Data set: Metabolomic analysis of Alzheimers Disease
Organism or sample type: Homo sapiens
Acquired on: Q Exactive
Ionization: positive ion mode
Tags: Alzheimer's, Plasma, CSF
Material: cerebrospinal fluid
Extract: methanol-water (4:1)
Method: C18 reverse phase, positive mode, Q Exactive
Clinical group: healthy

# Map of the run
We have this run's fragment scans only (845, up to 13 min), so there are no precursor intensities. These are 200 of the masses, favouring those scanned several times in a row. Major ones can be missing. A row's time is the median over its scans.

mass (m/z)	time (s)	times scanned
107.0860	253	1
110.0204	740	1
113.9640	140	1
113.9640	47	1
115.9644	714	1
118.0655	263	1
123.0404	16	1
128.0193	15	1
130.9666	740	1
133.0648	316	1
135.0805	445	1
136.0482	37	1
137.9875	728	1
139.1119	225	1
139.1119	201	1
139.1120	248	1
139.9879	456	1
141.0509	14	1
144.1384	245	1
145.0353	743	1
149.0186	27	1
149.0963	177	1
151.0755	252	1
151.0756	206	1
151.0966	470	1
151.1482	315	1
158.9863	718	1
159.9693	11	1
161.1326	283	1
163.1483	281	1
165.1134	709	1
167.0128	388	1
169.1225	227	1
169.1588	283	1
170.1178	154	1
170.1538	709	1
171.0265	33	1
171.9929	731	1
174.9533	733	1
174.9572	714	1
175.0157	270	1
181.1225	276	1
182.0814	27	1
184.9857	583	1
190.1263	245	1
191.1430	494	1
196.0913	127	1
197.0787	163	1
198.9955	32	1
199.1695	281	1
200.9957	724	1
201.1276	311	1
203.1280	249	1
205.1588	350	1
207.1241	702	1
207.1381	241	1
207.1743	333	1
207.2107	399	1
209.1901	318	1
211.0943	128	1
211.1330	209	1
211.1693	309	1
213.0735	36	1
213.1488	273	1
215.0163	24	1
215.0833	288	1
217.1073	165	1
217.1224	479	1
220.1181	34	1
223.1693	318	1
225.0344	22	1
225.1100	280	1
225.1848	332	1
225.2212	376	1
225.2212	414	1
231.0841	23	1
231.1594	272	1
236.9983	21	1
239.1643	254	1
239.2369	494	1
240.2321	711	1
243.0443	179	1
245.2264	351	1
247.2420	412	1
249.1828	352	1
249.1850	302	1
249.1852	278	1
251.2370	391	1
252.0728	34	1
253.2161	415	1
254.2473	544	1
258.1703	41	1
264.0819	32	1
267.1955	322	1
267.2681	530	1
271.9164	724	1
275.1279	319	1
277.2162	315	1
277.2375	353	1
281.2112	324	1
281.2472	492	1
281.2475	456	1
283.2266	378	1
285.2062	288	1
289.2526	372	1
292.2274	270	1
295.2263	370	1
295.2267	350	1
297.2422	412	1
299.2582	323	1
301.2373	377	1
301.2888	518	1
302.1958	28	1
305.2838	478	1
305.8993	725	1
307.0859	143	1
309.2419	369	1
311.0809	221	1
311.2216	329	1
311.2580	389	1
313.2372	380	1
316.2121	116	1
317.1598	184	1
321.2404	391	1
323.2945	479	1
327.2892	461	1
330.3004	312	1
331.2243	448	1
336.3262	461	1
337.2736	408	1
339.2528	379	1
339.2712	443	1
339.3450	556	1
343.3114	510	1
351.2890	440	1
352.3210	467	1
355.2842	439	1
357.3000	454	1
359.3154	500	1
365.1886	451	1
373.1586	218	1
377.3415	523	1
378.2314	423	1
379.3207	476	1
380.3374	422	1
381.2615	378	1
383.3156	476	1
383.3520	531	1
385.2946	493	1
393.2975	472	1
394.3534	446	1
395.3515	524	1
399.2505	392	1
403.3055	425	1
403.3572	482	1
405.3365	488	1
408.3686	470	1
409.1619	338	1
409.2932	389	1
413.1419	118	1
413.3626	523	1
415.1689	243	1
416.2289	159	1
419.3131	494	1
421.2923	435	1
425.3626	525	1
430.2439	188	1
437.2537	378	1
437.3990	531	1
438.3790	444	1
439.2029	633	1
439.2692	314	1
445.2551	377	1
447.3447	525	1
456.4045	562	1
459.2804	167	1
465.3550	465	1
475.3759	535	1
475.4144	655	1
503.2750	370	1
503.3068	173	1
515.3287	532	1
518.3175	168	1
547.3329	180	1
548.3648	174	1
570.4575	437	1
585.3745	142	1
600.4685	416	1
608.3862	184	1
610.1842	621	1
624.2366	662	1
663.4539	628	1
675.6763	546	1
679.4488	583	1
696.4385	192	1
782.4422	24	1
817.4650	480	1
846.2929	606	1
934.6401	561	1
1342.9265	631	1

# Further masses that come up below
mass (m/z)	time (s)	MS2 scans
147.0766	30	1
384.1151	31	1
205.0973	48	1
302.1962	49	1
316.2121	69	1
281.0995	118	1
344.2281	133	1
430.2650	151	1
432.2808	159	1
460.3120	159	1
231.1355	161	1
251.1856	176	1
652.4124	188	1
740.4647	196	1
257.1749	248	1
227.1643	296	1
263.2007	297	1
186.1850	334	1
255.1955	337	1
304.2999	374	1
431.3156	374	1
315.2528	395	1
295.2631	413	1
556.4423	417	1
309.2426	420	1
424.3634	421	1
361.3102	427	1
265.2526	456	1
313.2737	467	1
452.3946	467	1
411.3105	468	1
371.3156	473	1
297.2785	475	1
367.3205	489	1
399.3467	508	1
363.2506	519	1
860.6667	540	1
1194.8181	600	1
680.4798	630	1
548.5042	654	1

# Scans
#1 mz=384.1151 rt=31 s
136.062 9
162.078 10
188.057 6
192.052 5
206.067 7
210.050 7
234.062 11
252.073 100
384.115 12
C14H17N5O8, seen as [M+H]+. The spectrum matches S-N6-succinyladenosine, O=C(O)CC(Nc1ncnc2c1ncn2C1OC(CO)C(O)C1O)C(=O)O (MSI level 2). Isomers are not excluded. (Purine nucleosides)

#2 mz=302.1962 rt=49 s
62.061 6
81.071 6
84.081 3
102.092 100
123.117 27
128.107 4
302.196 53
Tentatively CC1(C)CC(OC(=O)CCC(=O)O)CC(C)(C)N1CCO (C15H27NO5, [M+H]+).
Possible structures for C15H27NO5 [M+H]+ (probability): CC1(C)CC(OC(=O)CCC(=O)O)CC(C)(C)N1CCO: 65%; CC1(C)CC(O)CC(C)(C)N1CCOC(=O)CCC(=O)O: 5%; CCON1C(C)(C)CC(OC(=O)CCC(=O)O)CC1(C)C: 4%; CC(O)N1C(C)(C)CC(OC(=O)CCC(=O)O)CC1(C)C: 3%; not listed: 23%
Assigned peaks: 62.061 C2H8NO+; 81.071 C6H9+; 102.092 C5H12NO+; 302.196 precursor

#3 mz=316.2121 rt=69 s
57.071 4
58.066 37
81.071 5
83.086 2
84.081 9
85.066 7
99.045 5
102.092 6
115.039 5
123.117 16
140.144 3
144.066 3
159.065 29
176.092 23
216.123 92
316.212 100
Tentatively COC(=O)CCC(=O)OCCN1C(C)(C)CC(O)CC1(C)C (C16H29NO5, [M+H]+).
Possible structures for C16H29NO5 [M+H]+ (probability): COC(=O)CCC(=O)OCCN1C(C)(C)CC(O)CC1(C)C: 64%; C=C(CC(=O)OC)OOCCN1C(C)(C)CC(O)CC1(C)C: 6%; COC(=O)CCC(=O)OCCN1C(C)(C)CCC(O)C1(C)C: 3%; not listed: 27%
Assigned peaks: 57.071 C4H9+; 58.066 C3H8N+; 81.071 C6H9+; 84.081 C5H10N+; 85.066 C5H9O+; 99.045 C5H7O2+; 102.092 C5H12NO+; 115.039 C5H7O3+; 159.065 C7H11O4+; 176.092 C7H14NO4+; 216.123 C10H18NO4+; 316.212 precursor

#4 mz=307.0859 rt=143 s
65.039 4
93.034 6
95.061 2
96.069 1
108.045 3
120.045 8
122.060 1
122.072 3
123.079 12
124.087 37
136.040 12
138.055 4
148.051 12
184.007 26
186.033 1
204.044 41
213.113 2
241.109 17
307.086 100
Likely Cc1cc(C)nc(NS(=O)(=O)c2ccc(NC=O)cc2)n1 (C13H14N4O3S, [M+H]+). Class: Benzene and substituted derivatives.
Possible structures for C13H14N4O3S [M+H]+ (probability): Cc1cc(C)nc(NS(=O)(=O)c2ccc(NC=O)cc2)n1: 73%; not listed: 27%
Assigned peaks: 65.039 C5H5+; 93.034 C6H5O+; 108.045 C6H6NO+; 120.045 C7H6NO+ (*c1ccc(NC=O)cc1); 122.072 C6H8N3+ (*Nc1nc(C)cc(C)n1); 123.079 C6H9N3+•; 124.087 C6H10N3+ (*Nc1nc(C)cc(C)n1); 136.040 C7H6NO2+; 138.055 C7H8NO2+; 148.051 C7H6N3O+; 184.007 C7H6NO3S+ (*S(=O)(=O)c1ccc(NC=O)cc1); 241.109 C13H13N4O+ (loss of H2O2S); 307.086 precursor

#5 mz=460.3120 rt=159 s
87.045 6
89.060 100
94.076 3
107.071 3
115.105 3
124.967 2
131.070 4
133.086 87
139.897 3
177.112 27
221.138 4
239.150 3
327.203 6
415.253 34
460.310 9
Tentatively PEG-10EO, CCOCCOCCOCCOCCOCCOCCOCCOCCOCCO (C20H42O10, [M+NH4]+). Class: Organooxygen compounds.
Possible structures for C20H42O10 [M+NH4]+ (probability): PEG-10EO, CCOCCOCCOCCOCCOCCOCCOCCOCCOCCO: 54%; not listed: 46%
Assigned peaks: 87.045 C4H7O2+; 89.060 C4H9O2+; 131.070 C6H11O3+; 133.086 C6H13O3+; 177.112 C8H17O4+; 327.203 C14H31O8+; 460.310 precursor

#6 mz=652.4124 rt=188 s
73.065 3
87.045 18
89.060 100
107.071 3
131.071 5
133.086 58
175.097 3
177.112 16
Tentative: HO-PEG14-OH (C28H58O15, [M+NH4]+), OCCOCCOCCOCCOCCOCCOCCOCCOCCOCCOCCOCCOCCOCCO, or a close isomer.
Assigned peaks: 73.065 C4H9O+; 87.045 C4H7O2+; 89.060 C4H9O2+; 131.071 C6H11O3+; 133.086 C6H13O3+; 175.097 C8H15O4+; 177.112 C8H17O4+

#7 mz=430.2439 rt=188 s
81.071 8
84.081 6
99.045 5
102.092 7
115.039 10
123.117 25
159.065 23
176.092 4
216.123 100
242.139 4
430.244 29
Likely COC(=O)CCC(=O)OCCN1C(C)(C)CC(OC(=O)CCC(=O)OC)CC1(C)C (C21H35NO8, [M+H]+). Class: Carboxylic acids and derivatives.
Possible structures for C21H35NO8 [M+H]+ (probability): COC(=O)CCC(=O)OCCN1C(C)(C)CC(OC(=O)CCC(=O)OC)CC1(C)C: 78%; not listed: 22%
Assigned peaks: 81.071 C6H9+; 84.081 C5H10N+ tetrahydropyridinium (piperidine type); 99.045 C5H7O2+; 102.092 C5H12NO+; 115.039 C5H7O3+ (*C(=O)CCC(=O)OC); 159.065 C7H11O4+ (*CCOC(=O)CCC(=O)OC); 176.092 C7H14NO4+; 216.123 C10H18NO4+; 430.244 precursor

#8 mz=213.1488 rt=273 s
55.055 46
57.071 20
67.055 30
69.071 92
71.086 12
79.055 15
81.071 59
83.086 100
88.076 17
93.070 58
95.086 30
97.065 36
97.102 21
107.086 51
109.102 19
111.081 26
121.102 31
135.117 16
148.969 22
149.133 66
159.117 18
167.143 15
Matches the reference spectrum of Dodecanedioic acid. Formula C12H22O4, ion [M+H-H2O]+, structure O=C(O)CCCCCCCCCCC(=O)O. Chain, branch and double-bond positions are not determined. Class: Lipids and lipid-like molecules / Fatty Acyls.
Assigned peaks: 55.055 C4H7+; 57.071 C4H9+; 67.055 C5H7+; 69.071 C5H9+; 71.086 C5H11+; 79.055 C6H7+; 81.071 C6H9+; 83.086 C6H11+; 93.070 C7H9+; 95.086 C7H11+; 97.065 C6H9O+; 97.102 C7H13+; 107.086 C8H11+; 109.102 C8H13+; 111.081 C7H11O+; 135.117 C10H15+ (loss of C2H6O3); 149.133 C11H17+ (loss of CH2O2 + H2O); 159.117 C12H15+ (loss of 3 H2O); 167.143 C11H19O+ (loss of CH2O2)

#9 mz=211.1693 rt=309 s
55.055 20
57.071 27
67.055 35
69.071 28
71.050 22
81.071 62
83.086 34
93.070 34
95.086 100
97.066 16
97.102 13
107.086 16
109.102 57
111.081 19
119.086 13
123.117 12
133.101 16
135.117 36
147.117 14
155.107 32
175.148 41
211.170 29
Probably FA 13:1;O, C13H24O3, as [M+H-H2O]+.
Assigned peaks: 55.055 C4H7+; 57.071 C4H9+; 67.055 C5H7+; 69.071 C5H9+; 71.050 C4H7O+; 81.071 C6H9+; 83.086 C6H11+; 93.070 C7H9+; 95.086 C7H11+; 97.066 C6H9O+; 97.102 C7H13+; 107.086 C8H11+; 109.102 C8H13+; 111.081 C7H11O+; 133.101 C10H13+; 135.117 C10H15+ (loss of C3H8O2); 147.117 C11H15+; 155.107 C9H15O2+ (loss of C4H8); 175.148 C13H19+ (loss of 2 H2O); 211.170 precursor

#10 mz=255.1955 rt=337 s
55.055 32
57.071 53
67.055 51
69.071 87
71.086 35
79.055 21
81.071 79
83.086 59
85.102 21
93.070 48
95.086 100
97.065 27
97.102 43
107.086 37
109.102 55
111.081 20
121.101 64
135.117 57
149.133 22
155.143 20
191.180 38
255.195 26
Tentatively 14-methoxy-14-oxotetradecanoic acid, COC(=O)CCCCCCCCCCCCC(=O)O or a related isomer (C15H28O4, [M+H-H2O]+).
Possible structures for C15H28O4 [M+H-H2O]+ (probability): 14-methoxy-14-oxotetradecanoic acid, COC(=O)CCCCCCCCCCCCC(=O)O: 37%; not listed: 63%
Assigned peaks: 55.055 C4H7+; 57.071 C4H9+; 67.055 C5H7+; 69.071 C5H9+; 71.086 C5H11+; 79.055 C6H7+; 81.071 C6H9+; 83.086 C6H11+; 85.102 C6H13+; 93.070 C7H9+; 95.086 C7H11+; 97.065 C6H9O+; 97.102 C7H13+; 107.086 C8H11+; 109.102 C8H13+; 111.081 C7H11O+; 135.117 C10H15+; 149.133 C11H17+; 155.143 C10H19O+; 191.180 C14H23+ (loss of CH2O2 + H2O); 255.195 precursor

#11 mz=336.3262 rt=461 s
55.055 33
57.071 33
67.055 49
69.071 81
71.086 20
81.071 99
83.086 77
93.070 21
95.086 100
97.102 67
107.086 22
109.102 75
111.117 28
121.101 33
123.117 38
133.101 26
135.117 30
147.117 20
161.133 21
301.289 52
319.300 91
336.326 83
A weak lead: FA 22:2 amide, C22H41NO, [M+H]+.
Assigned peaks: 55.055 C4H7+; 57.071 C4H9+; 67.055 C5H7+; 69.071 C5H9+; 71.086 C5H11+; 81.071 C6H9+; 83.086 C6H11+; 93.070 C7H9+; 95.086 C7H11+; 97.102 C7H13+; 107.086 C8H11+; 109.102 C8H13+; 111.117 C8H15+; 133.101 C10H13+; 135.117 C10H15+; 147.117 C11H15+; 161.133 C12H17+; 336.326 precursor

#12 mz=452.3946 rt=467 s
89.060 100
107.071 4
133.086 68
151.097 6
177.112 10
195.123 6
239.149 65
[M+NH4]+ of C24H50O6; probably CCCCCCCCCCCCCCOCCOCCOCCOCCOCCO or a near isomer. Class: Organooxygen compounds.
Assigned peaks: 151.097 C6H15O4+; 195.123 C8H19O5+; 239.149 C10H23O6+

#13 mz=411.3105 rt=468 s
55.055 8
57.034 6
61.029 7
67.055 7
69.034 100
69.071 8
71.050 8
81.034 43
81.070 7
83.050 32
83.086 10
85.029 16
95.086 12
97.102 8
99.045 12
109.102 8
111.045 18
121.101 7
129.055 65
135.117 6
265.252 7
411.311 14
Tentatively Sorbitan monooleate, CCCCCCCCC=CCCCCCCCC(=O)OCC(O)C1OCC(O)C1O or a related isomer (C24H44O6, [M+H-H2O]+).
Possible structures (probability): Sorbitan monooleate, CCCCCCCCC=CCCCCCCCC(=O)OCC(O)C1OCC(O)C1O as [M+H-H2O]+: 42%; CCCCCCCCC=CCCCCCCCC(=O)OC1COC2C(O)COC12 as [M+H]+: 22%; CCCCCCCCC=CCCCCCCCC(=O)OC(CO)C1OCC(O)C1O as [M+H-H2O]+: 5%; not listed: 31%
Assigned peaks: 55.055 C4H7+; 57.034 C3H5O+; 61.029 C2H5O2+; 67.055 C5H7+; 69.034 C4H5O+; 69.071 C5H9+; 71.050 C4H7O+; 81.034 C5H5O+; 81.070 C6H9+; 83.050 C5H7O+; 83.086 C6H11+; 85.029 C4H5O2+; 95.086 C7H11+; 97.102 C7H13+; 99.045 C5H7O2+; 109.102 C8H13+; 111.045 C6H7O2+; 129.055 C6H9O3+; 135.117 C10H15+; 411.311 precursor

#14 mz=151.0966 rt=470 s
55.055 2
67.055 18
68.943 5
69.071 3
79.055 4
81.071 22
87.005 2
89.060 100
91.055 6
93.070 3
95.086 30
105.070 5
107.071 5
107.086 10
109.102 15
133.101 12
Likely Triethylene glycol, OCCOCCOCCO (C6H14O4, [M+H]+). Class: Organooxygen compounds.
Possible structures for C6H14O4 [M+H]+ (probability): Triethylene glycol, OCCOCCOCCO: 78%; not listed: 22%
Assigned peaks: 67.055 C5H7+; 89.060 C4H9O2+ (*CCOCCO); 107.071 C4H11O3+ (loss of C2H4O)

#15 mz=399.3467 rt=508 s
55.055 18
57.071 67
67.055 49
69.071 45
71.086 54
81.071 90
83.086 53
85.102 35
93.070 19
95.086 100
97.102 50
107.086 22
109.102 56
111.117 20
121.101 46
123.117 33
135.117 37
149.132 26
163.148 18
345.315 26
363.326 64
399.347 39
Tentatively Tetracosanedioic acid, O=C(O)CCCCCCCCCCCCCCCCCCCCCCC(=O)O or a related isomer (C24H46O4, [M+H]+). Class: Fatty Acyls.
Assigned peaks: 55.055 C4H7+; 57.071 C4H9+; 67.055 C5H7+; 69.071 C5H9+; 71.086 C5H11+; 81.071 C6H9+; 83.086 C6H11+; 85.102 C6H13+; 93.070 C7H9+; 95.086 C7H11+; 97.102 C7H13+; 107.086 C8H11+; 109.102 C8H13+; 111.117 C8H15+; 135.117 C10H15+; 149.132 C11H17+; 163.148 C12H19+; 399.347 precursor

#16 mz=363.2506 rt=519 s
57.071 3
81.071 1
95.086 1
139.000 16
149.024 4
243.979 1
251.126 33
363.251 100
Tentatively Bis(2-ethylhexyl), CCCCC(CC)COC(=O)C=CC(=O)OCC(CC)CCCC (C20H36O4, [M+Na]+). Class: Fatty Acyls.
Possible structures for C20H36O4 [M+Na]+ (probability): Bis(2-ethylhexyl), CCCCC(CC)COC(=O)C=CC(=O)OCC(CC)CCCC: 68%; 2-Butenedioic acid (2Z)-, dioctyl ester, CCCCCCCCOC(=O)C=CC(=O)OCCCCCCCC: 11%; bis(6-methylheptyl) (Z)-but-2-enedioate, CC(C)CCCCCOC(=O)C=CC(=O)OCCCCCC(C)C: 8%; not listed: 13%
Assigned peaks: 57.071 C4H9+; 139.000 C4H4NaO4+; 251.126 C12H20NaO4+; 363.251 precursor

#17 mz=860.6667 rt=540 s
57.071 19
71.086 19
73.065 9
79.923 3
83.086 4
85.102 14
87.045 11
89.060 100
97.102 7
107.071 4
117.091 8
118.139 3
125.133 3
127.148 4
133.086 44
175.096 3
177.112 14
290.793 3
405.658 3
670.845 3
Tentatively CCCCCCCCCCCCCCCCCCOCCOCCOCCOCCOCCOCCOCCOCCOCCOCCOCCOCCOCCO or a related isomer (C44H90O14, [M+NH4]+). Class: Organooxygen compounds.
Assigned peaks: 57.071 C4H9+; 71.086 C5H11+; 73.065 C4H9O+; 83.086 C6H11+; 85.102 C6H13+; 87.045 C4H7O2+; 89.060 C4H9O2+; 97.102 C7H13+; 117.091 C6H13O2+; 127.148 C9H19+; 133.086 C6H13O3+; 177.112 C8H17O4+

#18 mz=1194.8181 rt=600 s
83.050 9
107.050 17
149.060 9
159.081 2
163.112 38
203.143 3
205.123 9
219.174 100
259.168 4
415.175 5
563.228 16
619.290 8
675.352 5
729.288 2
Likely Antioxidant 1010, CC(C)(C)c1cc(CCC(=O)OCC(COC(=O)CCc2cc(C(C)(C)C)c(O)c(C(C)(C)C)c2)(COC(=O)CCc2cc(C(C)(C)C)c(O)c(C(C)(C)C)c2)COC(=O)CCc2cc(C(C)(C)C)c(O)c(C(C)(C)C)c2)cc(C(C)(C)C)c1O (C73H108O12, [M+NH4]+).
Possible structures for C73H108O12 [M+NH4]+ (probability): Antioxidant 1010, CC(C)(C)c1cc(CCC(=O)OCC(COC(=O)CCc2cc(C(C)(C)C)c(O)c(C(C)(C)C)c2)(COC(=O)CCc2cc(C(C)(C)C)c(O)c(C(C)(C)C)c2)COC(=O)CCc2cc(C(C)(C)C)c(O)c(C(C)(C)C)c2)cc(C(C)(C)C)c1O: 84%; not listed: 16%
Assigned peaks: 83.050 C5H7O+; 107.050 C7H7O+ hydroxybenzyl; 149.060 C9H9O2+; 163.112 C11H15O+; 205.123 C13H17O2+; 219.174 C15H23O+ (*Cc1cc(C(C)(C)C)c(O)c(C(C)(C)C)c1)

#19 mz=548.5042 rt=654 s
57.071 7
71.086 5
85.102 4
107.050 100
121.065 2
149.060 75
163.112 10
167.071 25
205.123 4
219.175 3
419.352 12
[M+NH4]+ of C35H62O3; probably Irganox 1076, CCCCCCCCCCCCCCCCCCOC(=O)CCc1cc(C(C)(C)C)c(O)c(C(C)(C)C)c1 or a near isomer. Class: Fatty Acyls.
Assigned peaks: 57.071 C4H9+; 71.086 C5H11+; 107.050 C7H7O+; 149.060 C9H9O2+; 163.112 C11H15O+; 167.071 C9H11O3+

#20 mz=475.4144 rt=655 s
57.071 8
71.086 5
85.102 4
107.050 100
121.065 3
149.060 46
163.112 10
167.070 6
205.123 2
[M+H]+ of C31H54O3; probably octadecyl 3-(3-tert-butyl-4-hydroxyphenyl)propanoate, CCCCCCCCCCCCCCCCCCOC(=O)CCc1ccc(O)c(C(C)(C)C)c1 or a near isomer. Class: Fatty Acyls.
Assigned peaks: 57.071 C4H9+; 71.086 C5H11+; 107.050 C7H7O+; 149.060 C9H9O2+; 163.112 C11H15O+; 167.070 C9H11O3+

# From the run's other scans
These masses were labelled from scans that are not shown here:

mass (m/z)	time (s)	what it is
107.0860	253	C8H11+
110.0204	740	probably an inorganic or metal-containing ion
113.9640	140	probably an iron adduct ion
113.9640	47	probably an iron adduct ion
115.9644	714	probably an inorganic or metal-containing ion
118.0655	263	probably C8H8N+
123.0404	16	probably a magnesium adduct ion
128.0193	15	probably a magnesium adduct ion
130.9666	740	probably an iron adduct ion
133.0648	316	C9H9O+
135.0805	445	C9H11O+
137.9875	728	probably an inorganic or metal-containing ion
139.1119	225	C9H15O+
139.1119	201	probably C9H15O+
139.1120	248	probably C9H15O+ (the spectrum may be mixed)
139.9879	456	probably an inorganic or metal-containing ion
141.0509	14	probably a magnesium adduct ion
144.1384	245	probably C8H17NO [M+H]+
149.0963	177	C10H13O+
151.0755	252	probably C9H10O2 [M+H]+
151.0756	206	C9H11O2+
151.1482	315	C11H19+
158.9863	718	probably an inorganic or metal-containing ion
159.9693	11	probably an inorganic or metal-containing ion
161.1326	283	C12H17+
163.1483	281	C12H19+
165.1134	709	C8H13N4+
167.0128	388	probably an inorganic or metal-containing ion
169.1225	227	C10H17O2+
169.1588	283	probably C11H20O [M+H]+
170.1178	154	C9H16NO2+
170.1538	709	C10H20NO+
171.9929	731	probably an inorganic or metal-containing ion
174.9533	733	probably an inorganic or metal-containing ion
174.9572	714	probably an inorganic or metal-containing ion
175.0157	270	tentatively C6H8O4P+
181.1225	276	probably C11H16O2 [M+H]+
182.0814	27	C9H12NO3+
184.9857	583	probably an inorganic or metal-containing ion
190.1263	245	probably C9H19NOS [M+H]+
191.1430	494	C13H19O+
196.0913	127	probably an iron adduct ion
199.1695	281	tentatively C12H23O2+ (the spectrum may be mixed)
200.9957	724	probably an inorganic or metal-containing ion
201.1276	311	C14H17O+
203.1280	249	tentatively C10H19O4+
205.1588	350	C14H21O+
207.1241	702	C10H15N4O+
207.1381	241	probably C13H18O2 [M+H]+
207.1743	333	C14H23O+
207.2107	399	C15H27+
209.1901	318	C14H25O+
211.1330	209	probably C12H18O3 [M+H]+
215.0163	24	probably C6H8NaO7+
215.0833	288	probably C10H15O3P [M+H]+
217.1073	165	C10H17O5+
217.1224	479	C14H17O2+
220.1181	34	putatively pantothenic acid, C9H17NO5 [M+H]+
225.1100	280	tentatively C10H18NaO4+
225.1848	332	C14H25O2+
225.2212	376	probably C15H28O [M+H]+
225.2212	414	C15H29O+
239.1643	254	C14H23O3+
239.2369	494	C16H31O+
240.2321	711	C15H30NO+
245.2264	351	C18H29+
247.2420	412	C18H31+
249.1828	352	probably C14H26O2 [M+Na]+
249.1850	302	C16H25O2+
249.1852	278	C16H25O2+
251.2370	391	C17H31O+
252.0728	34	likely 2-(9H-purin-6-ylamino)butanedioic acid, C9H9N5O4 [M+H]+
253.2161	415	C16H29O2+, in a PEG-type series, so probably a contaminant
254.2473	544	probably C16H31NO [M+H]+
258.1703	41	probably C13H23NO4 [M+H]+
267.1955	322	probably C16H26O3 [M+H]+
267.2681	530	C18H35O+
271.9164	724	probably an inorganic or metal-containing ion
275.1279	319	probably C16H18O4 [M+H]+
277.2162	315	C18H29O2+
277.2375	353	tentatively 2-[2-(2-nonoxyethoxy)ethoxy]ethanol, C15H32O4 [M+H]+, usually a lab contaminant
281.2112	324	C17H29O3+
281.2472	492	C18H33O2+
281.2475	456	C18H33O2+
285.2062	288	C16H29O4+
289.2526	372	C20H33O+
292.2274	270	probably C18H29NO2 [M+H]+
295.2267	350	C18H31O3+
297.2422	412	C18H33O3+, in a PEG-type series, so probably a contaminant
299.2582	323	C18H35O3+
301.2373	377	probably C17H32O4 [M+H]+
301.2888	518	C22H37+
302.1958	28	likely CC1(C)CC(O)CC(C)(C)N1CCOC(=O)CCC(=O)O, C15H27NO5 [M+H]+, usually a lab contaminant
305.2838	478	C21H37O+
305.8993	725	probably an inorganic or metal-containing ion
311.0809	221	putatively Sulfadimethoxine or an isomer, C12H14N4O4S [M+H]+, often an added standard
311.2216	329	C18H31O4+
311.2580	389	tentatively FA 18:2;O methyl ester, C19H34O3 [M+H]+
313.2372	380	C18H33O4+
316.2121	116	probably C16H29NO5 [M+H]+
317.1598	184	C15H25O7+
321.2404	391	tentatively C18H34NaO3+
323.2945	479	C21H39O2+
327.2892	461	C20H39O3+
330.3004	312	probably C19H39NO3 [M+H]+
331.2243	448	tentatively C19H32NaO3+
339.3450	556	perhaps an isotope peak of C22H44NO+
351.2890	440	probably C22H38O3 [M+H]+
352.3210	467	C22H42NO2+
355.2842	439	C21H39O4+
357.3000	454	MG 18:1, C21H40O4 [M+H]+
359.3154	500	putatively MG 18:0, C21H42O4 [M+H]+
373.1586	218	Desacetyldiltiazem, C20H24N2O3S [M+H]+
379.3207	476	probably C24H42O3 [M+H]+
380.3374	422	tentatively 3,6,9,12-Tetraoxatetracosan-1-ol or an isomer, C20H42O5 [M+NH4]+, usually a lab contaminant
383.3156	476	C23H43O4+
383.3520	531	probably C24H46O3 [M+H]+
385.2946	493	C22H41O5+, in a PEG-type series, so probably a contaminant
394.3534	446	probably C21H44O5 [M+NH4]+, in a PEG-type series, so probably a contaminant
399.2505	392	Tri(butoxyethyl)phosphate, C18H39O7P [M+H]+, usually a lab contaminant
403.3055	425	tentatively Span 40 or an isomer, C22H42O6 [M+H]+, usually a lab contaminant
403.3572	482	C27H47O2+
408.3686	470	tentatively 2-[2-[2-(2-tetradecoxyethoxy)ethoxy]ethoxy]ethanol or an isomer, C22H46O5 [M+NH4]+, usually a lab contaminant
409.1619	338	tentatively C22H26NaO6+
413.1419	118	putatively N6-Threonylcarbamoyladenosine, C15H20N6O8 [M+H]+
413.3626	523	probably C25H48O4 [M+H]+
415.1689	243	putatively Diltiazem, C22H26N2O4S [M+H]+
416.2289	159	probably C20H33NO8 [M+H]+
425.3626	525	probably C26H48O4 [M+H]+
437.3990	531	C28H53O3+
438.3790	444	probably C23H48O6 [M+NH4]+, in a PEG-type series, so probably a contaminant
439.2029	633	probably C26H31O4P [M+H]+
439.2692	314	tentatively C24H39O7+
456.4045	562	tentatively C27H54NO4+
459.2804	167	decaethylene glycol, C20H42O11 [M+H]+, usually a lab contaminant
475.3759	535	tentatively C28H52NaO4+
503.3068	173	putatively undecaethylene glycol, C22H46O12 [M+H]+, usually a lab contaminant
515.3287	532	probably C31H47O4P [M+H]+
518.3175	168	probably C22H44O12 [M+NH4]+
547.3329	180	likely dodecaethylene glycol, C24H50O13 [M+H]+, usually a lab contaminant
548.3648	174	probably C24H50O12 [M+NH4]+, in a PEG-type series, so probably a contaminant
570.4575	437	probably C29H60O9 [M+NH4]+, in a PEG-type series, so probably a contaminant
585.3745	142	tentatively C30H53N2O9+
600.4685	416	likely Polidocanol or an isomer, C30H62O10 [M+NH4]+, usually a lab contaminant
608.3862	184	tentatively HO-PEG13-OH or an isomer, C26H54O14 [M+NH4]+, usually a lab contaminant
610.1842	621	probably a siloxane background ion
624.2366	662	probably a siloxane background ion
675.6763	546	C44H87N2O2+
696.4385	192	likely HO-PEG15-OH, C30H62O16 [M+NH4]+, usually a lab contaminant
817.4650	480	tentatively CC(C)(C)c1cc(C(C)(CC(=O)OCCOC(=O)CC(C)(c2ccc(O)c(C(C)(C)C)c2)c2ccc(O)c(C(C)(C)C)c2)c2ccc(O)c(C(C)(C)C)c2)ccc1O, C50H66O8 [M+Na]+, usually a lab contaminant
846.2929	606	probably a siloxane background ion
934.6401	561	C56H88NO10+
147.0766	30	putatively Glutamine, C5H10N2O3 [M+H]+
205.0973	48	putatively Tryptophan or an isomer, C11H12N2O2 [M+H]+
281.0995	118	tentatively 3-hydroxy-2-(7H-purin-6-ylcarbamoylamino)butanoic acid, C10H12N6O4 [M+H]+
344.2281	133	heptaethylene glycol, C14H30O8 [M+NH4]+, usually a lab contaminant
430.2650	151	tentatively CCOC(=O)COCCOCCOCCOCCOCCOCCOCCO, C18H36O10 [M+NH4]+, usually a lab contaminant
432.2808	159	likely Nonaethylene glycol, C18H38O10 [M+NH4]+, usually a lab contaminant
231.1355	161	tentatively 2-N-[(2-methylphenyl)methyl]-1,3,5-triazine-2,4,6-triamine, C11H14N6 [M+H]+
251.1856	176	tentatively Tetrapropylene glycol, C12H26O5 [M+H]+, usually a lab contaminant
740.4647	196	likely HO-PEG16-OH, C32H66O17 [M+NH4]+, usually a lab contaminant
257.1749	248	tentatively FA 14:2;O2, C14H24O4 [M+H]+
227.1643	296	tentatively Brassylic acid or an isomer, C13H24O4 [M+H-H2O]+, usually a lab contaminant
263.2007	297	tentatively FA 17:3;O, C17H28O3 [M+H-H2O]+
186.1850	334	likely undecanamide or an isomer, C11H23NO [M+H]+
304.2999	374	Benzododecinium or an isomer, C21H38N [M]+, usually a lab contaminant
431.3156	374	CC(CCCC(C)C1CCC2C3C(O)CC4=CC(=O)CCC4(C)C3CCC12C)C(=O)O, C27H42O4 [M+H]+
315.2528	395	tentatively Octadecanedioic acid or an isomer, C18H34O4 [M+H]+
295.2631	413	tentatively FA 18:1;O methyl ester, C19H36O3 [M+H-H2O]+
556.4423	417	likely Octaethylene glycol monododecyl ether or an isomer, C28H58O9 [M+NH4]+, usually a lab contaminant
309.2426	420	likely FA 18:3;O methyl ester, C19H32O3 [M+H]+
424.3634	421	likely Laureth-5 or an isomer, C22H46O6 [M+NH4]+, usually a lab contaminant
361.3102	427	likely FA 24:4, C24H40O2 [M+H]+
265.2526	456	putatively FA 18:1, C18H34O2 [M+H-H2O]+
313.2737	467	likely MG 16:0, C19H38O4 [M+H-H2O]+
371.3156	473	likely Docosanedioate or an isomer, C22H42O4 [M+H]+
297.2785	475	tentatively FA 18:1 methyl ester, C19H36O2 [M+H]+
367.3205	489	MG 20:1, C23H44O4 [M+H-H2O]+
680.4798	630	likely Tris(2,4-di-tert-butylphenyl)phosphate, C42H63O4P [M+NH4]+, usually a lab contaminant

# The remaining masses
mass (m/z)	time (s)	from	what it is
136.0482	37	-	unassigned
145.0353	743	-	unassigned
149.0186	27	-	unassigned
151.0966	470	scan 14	likely Triethylene glycol, C6H14O4 [M+H]+, usually a lab contaminant
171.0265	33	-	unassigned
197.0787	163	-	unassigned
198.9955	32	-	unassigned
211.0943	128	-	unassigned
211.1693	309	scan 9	likely FA 13:1;O, C13H24O3 [M+H-H2O]+
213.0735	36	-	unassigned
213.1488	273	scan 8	putatively Dodecanedioic acid or an isomer, C12H22O4 [M+H-H2O]+
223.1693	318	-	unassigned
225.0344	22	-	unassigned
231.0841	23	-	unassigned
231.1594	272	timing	probably [M+H]+ of the molecule that gives 213.1488 (putatively Dodecanedioic acid or an isomer)
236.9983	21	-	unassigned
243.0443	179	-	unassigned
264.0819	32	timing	probably [M+2Na-H]+ of the molecule that gives 220.1181 (putatively pantothenic acid)
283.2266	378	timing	probably [M+H-H2O]+ of the molecule that gives 301.2373 (C17H32O4)
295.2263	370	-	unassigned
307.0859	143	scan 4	likely Cc1cc(C)nc(NS(=O)(=O)c2ccc(NC=O)cc2)n1, C13H14N4O3S [M+H]+
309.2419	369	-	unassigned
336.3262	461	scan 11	tentatively FA 22:2 amide, C22H41NO [M+H]+, usually a lab contaminant
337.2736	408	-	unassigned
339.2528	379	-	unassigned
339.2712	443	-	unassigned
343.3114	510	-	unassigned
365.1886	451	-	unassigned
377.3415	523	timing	probably [M+H-2H2O]+ of the molecule that gives 413.3626 (C25H48O4)
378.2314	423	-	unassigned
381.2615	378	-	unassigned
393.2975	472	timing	probably [M+Na]+ of the molecule that gives 371.3156 (likely Docosanedioate or an isomer)
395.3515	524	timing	probably [M+H-H2O]+ of the molecule that gives 413.3626 (C25H48O4)
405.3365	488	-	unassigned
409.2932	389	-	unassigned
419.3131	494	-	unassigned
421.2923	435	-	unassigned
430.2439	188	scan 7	likely COC(=O)CCC(=O)OCCN1C(C)(C)CC(OC(=O)CCC(=O)OC)CC1(C)C, C21H35NO8 [M+H]+, usually a lab contaminant
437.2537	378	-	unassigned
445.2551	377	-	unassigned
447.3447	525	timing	probably [M+Na]+ of the molecule that gives 425.3626 (C26H48O4)
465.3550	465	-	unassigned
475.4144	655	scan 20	likely octadecyl 3-(3-tert-butyl-4-hydroxyphenyl)propanoate or an isomer, C31H54O3 [M+H]+, usually a lab contaminant
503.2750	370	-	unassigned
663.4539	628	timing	probably [M+H]+ of the molecule that gives 680.4798 (likely Tris(2,4-di-tert-butylphenyl)phosphate), usually a lab contaminant
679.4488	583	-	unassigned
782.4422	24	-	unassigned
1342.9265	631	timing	probably [2M+NH4]+ of the molecule that gives 680.4798 (likely Tris(2,4-di-tert-butylphenyl)phosphate), usually a lab contaminant
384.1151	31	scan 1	putatively S-N6-succinyladenosine, C14H17N5O8 [M+H]+
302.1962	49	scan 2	tentatively CC1(C)CC(OC(=O)CCC(=O)O)CC(C)(C)N1CCO, C15H27NO5 [M+H]+, usually a lab contaminant
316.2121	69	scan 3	tentatively COC(=O)CCC(=O)OCCN1C(C)(C)CC(O)CC1(C)C, C16H29NO5 [M+H]+, usually a lab contaminant
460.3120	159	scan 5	tentatively PEG-10EO, C20H42O10 [M+NH4]+, usually a lab contaminant
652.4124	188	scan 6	tentatively HO-PEG14-OH or an isomer, C28H58O15 [M+NH4]+, usually a lab contaminant
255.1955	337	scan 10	tentatively 14-methoxy-14-oxotetradecanoic acid or an isomer, C15H28O4 [M+H-H2O]+
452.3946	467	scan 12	likely CCCCCCCCCCCCCCOCCOCCOCCOCCOCCO or an isomer, C24H50O6 [M+NH4]+, usually a lab contaminant
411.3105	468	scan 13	tentatively Sorbitan monooleate or an isomer, C24H44O6 [M+H-H2O]+, usually a lab contaminant
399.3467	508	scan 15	tentatively Tetracosanedioic acid or an isomer, C24H46O4 [M+H]+
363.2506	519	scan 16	tentatively Bis(2-ethylhexyl), C20H36O4 [M+Na]+, usually a lab contaminant
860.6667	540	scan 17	tentatively CCCCCCCCCCCCCCCCCCOCCOCCOCCOCCOCCOCCOCCOCCOCCOCCOCCOCCOCCO or an isomer, C44H90O14 [M+NH4]+, usually a lab contaminant
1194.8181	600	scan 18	likely Antioxidant 1010, C73H108O12 [M+NH4]+, usually a lab contaminant
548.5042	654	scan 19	likely Irganox 1076 or an isomer, C35H62O3 [M+NH4]+, usually a lab contaminant

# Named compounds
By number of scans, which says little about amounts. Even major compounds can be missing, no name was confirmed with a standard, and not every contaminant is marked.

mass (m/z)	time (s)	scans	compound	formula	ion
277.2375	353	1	tentatively 2-[2-(2-nonoxyethoxy)ethoxy]ethanol, usually a lab contaminant	C15H32O4	[M+H]+
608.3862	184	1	tentatively HO-PEG13-OH or an isomer, usually a lab contaminant	C26H54O14	[M+NH4]+
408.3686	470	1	tentatively 2-[2-[2-(2-tetradecoxyethoxy)ethoxy]ethoxy]ethanol or an isomer, usually a lab contaminant	C22H46O5	[M+NH4]+
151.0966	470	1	likely Triethylene glycol, usually a lab contaminant	C6H14O4	[M+H]+
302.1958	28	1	likely CC1(C)CC(O)CC(C)(C)N1CCOC(=O)CCC(=O)O, usually a lab contaminant	C15H27NO5	[M+H]+
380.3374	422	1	tentatively 3,6,9,12-Tetraoxatetracosan-1-ol or an isomer, usually a lab contaminant	C20H42O5	[M+NH4]+
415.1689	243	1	putatively Diltiazem	C22H26N2O4S	[M+H]+
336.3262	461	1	tentatively FA 22:2 amide, usually a lab contaminant	C22H41NO	[M+H]+
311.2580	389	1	tentatively FA 18:2;O methyl ester	C19H34O3	[M+H]+
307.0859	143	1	likely Cc1cc(C)nc(NS(=O)(=O)c2ccc(NC=O)cc2)n1	C13H14N4O3S	[M+H]+
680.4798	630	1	likely Tris(2,4-di-tert-butylphenyl)phosphate, usually a lab contaminant	C42H63O4P	[M+NH4]+
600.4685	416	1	likely Polidocanol or an isomer, usually a lab contaminant	C30H62O10	[M+NH4]+
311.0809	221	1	putatively Sulfadimethoxine or an isomer, often an added standard	C12H14N4O4S	[M+H]+
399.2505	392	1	Tri(butoxyethyl)phosphate, usually a lab contaminant	C18H39O7P	[M+H]+
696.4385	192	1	likely HO-PEG15-OH, usually a lab contaminant	C30H62O16	[M+NH4]+
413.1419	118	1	putatively N6-Threonylcarbamoyladenosine	C15H20N6O8	[M+H]+
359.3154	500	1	putatively MG 18:0	C21H42O4	[M+H]+
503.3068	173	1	putatively undecaethylene glycol, usually a lab contaminant	C22H46O12	[M+H]+
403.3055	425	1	tentatively Span 40 or an isomer, usually a lab contaminant	C22H42O6	[M+H]+
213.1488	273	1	putatively Dodecanedioic acid or an isomer	C12H22O4	[M+H-H2O]+
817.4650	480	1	tentatively CC(C)(C)c1cc(C(C)(CC(=O)OCCOC(=O)CC(C)(c2ccc(O)c(C(C)(C)C)c2)c2ccc(O)c(C(C)(C)C)c2)c2ccc(O)c(C(C)(C)C)c2)ccc1O, usually a lab contaminant	C50H66O8	[M+Na]+
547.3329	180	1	likely dodecaethylene glycol, usually a lab contaminant	C24H50O13	[M+H]+
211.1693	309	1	likely FA 13:1;O	C13H24O3	[M+H-H2O]+
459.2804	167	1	decaethylene glycol, usually a lab contaminant	C20H42O11	[M+H]+
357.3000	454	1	MG 18:1	C21H40O4	[M+H]+
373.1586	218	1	Desacetyldiltiazem	C20H24N2O3S	[M+H]+
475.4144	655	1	likely octadecyl 3-(3-tert-butyl-4-hydroxyphenyl)propanoate or an isomer, usually a lab contaminant	C31H54O3	[M+H]+
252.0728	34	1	likely 2-(9H-purin-6-ylamino)butanedioic acid	C9H9N5O4	[M+H]+
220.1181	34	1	putatively pantothenic acid	C9H17NO5	[M+H]+
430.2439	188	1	likely COC(=O)CCC(=O)OCCN1C(C)(C)CC(OC(=O)CCC(=O)OC)CC1(C)C, usually a lab contaminant	C21H35NO8	[M+H]+
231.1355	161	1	tentatively 2-N-[(2-methylphenyl)methyl]-1,3,5-triazine-2,4,6-triamine	C11H14N6	[M+H]+
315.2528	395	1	tentatively Octadecanedioic acid or an isomer	C18H34O4	[M+H]+
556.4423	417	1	likely Octaethylene glycol monododecyl ether or an isomer, usually a lab contaminant	C28H58O9	[M+NH4]+
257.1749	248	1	tentatively FA 14:2;O2	C14H24O4	[M+H]+
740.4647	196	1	likely HO-PEG16-OH, usually a lab contaminant	C32H66O17	[M+NH4]+
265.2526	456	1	putatively FA 18:1	C18H34O2	[M+H-H2O]+
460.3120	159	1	tentatively PEG-10EO, usually a lab contaminant	C20H42O10	[M+NH4]+
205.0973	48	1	putatively Tryptophan or an isomer	C11H12N2O2	[M+H]+
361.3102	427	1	likely FA 24:4	C24H40O2	[M+H]+
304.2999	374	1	Benzododecinium or an isomer, usually a lab contaminant	C21H38N	[M]+
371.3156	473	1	likely Docosanedioate or an isomer	C22H42O4	[M+H]+
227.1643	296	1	tentatively Brassylic acid or an isomer, usually a lab contaminant	C13H24O4	[M+H-H2O]+
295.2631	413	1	tentatively FA 18:1;O methyl ester	C19H36O3	[M+H-H2O]+
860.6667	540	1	tentatively CCCCCCCCCCCCCCCCCCOCCOCCOCCOCCOCCOCCOCCOCCOCCOCCOCCOCCOCCO or an isomer, usually a lab contaminant	C44H90O14	[M+NH4]+
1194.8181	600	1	likely Antioxidant 1010, usually a lab contaminant	C73H108O12	[M+NH4]+
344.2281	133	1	heptaethylene glycol, usually a lab contaminant	C14H30O8	[M+NH4]+
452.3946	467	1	likely CCCCCCCCCCCCCCOCCOCCOCCOCCOCCO or an isomer, usually a lab contaminant	C24H50O6	[M+NH4]+
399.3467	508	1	tentatively Tetracosanedioic acid or an isomer	C24H46O4	[M+H]+
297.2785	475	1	tentatively FA 18:1 methyl ester	C19H36O2	[M+H]+
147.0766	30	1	putatively Glutamine	C5H10N2O3	[M+H]+
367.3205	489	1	MG 20:1	C23H44O4	[M+H-H2O]+
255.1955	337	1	tentatively 14-methoxy-14-oxotetradecanoic acid or an isomer	C15H28O4	[M+H-H2O]+
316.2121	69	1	tentatively COC(=O)CCC(=O)OCCN1C(C)(C)CC(O)CC1(C)C, usually a lab contaminant	C16H29NO5	[M+H]+
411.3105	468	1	tentatively Sorbitan monooleate or an isomer, usually a lab contaminant	C24H44O6	[M+H-H2O]+
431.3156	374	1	CC(CCCC(C)C1CCC2C3C(O)CC4=CC(=O)CCC4(C)C3CCC12C)C(=O)O	C27H42O4	[M+H]+
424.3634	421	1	likely Laureth-5 or an isomer, usually a lab contaminant	C22H46O6	[M+NH4]+
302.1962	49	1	tentatively CC1(C)CC(OC(=O)CCC(=O)O)CC(C)(C)N1CCO, usually a lab contaminant	C15H27NO5	[M+H]+
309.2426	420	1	likely FA 18:3;O methyl ester	C19H32O3	[M+H]+
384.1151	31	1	putatively S-N6-succinyladenosine	C14H17N5O8	[M+H]+
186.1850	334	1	likely undecanamide or an isomer	C11H23NO	[M+H]+
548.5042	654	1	likely Irganox 1076 or an isomer, usually a lab contaminant	C35H62O3	[M+NH4]+
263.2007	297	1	tentatively FA 17:3;O	C17H28O3	[M+H-H2O]+
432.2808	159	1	likely Nonaethylene glycol, usually a lab contaminant	C18H38O10	[M+NH4]+
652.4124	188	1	tentatively HO-PEG14-OH or an isomer, usually a lab contaminant	C28H58O15	[M+NH4]+
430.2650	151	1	tentatively CCOC(=O)COCCOCCOCCOCCOCCOCCOCCO, usually a lab contaminant	C18H36O10	[M+NH4]+
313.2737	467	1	likely MG 16:0	C19H38O4	[M+H-H2O]+
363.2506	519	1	tentatively Bis(2-ethylhexyl), usually a lab contaminant	C20H36O4	[M+Na]+
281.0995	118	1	tentatively 3-hydroxy-2-(7H-purin-6-ylcarbamoylamino)butanoic acid	C10H12N6O4	[M+H]+
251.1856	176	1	tentatively Tetrapropylene glycol, usually a lab contaminant	C12H26O5	[M+H]+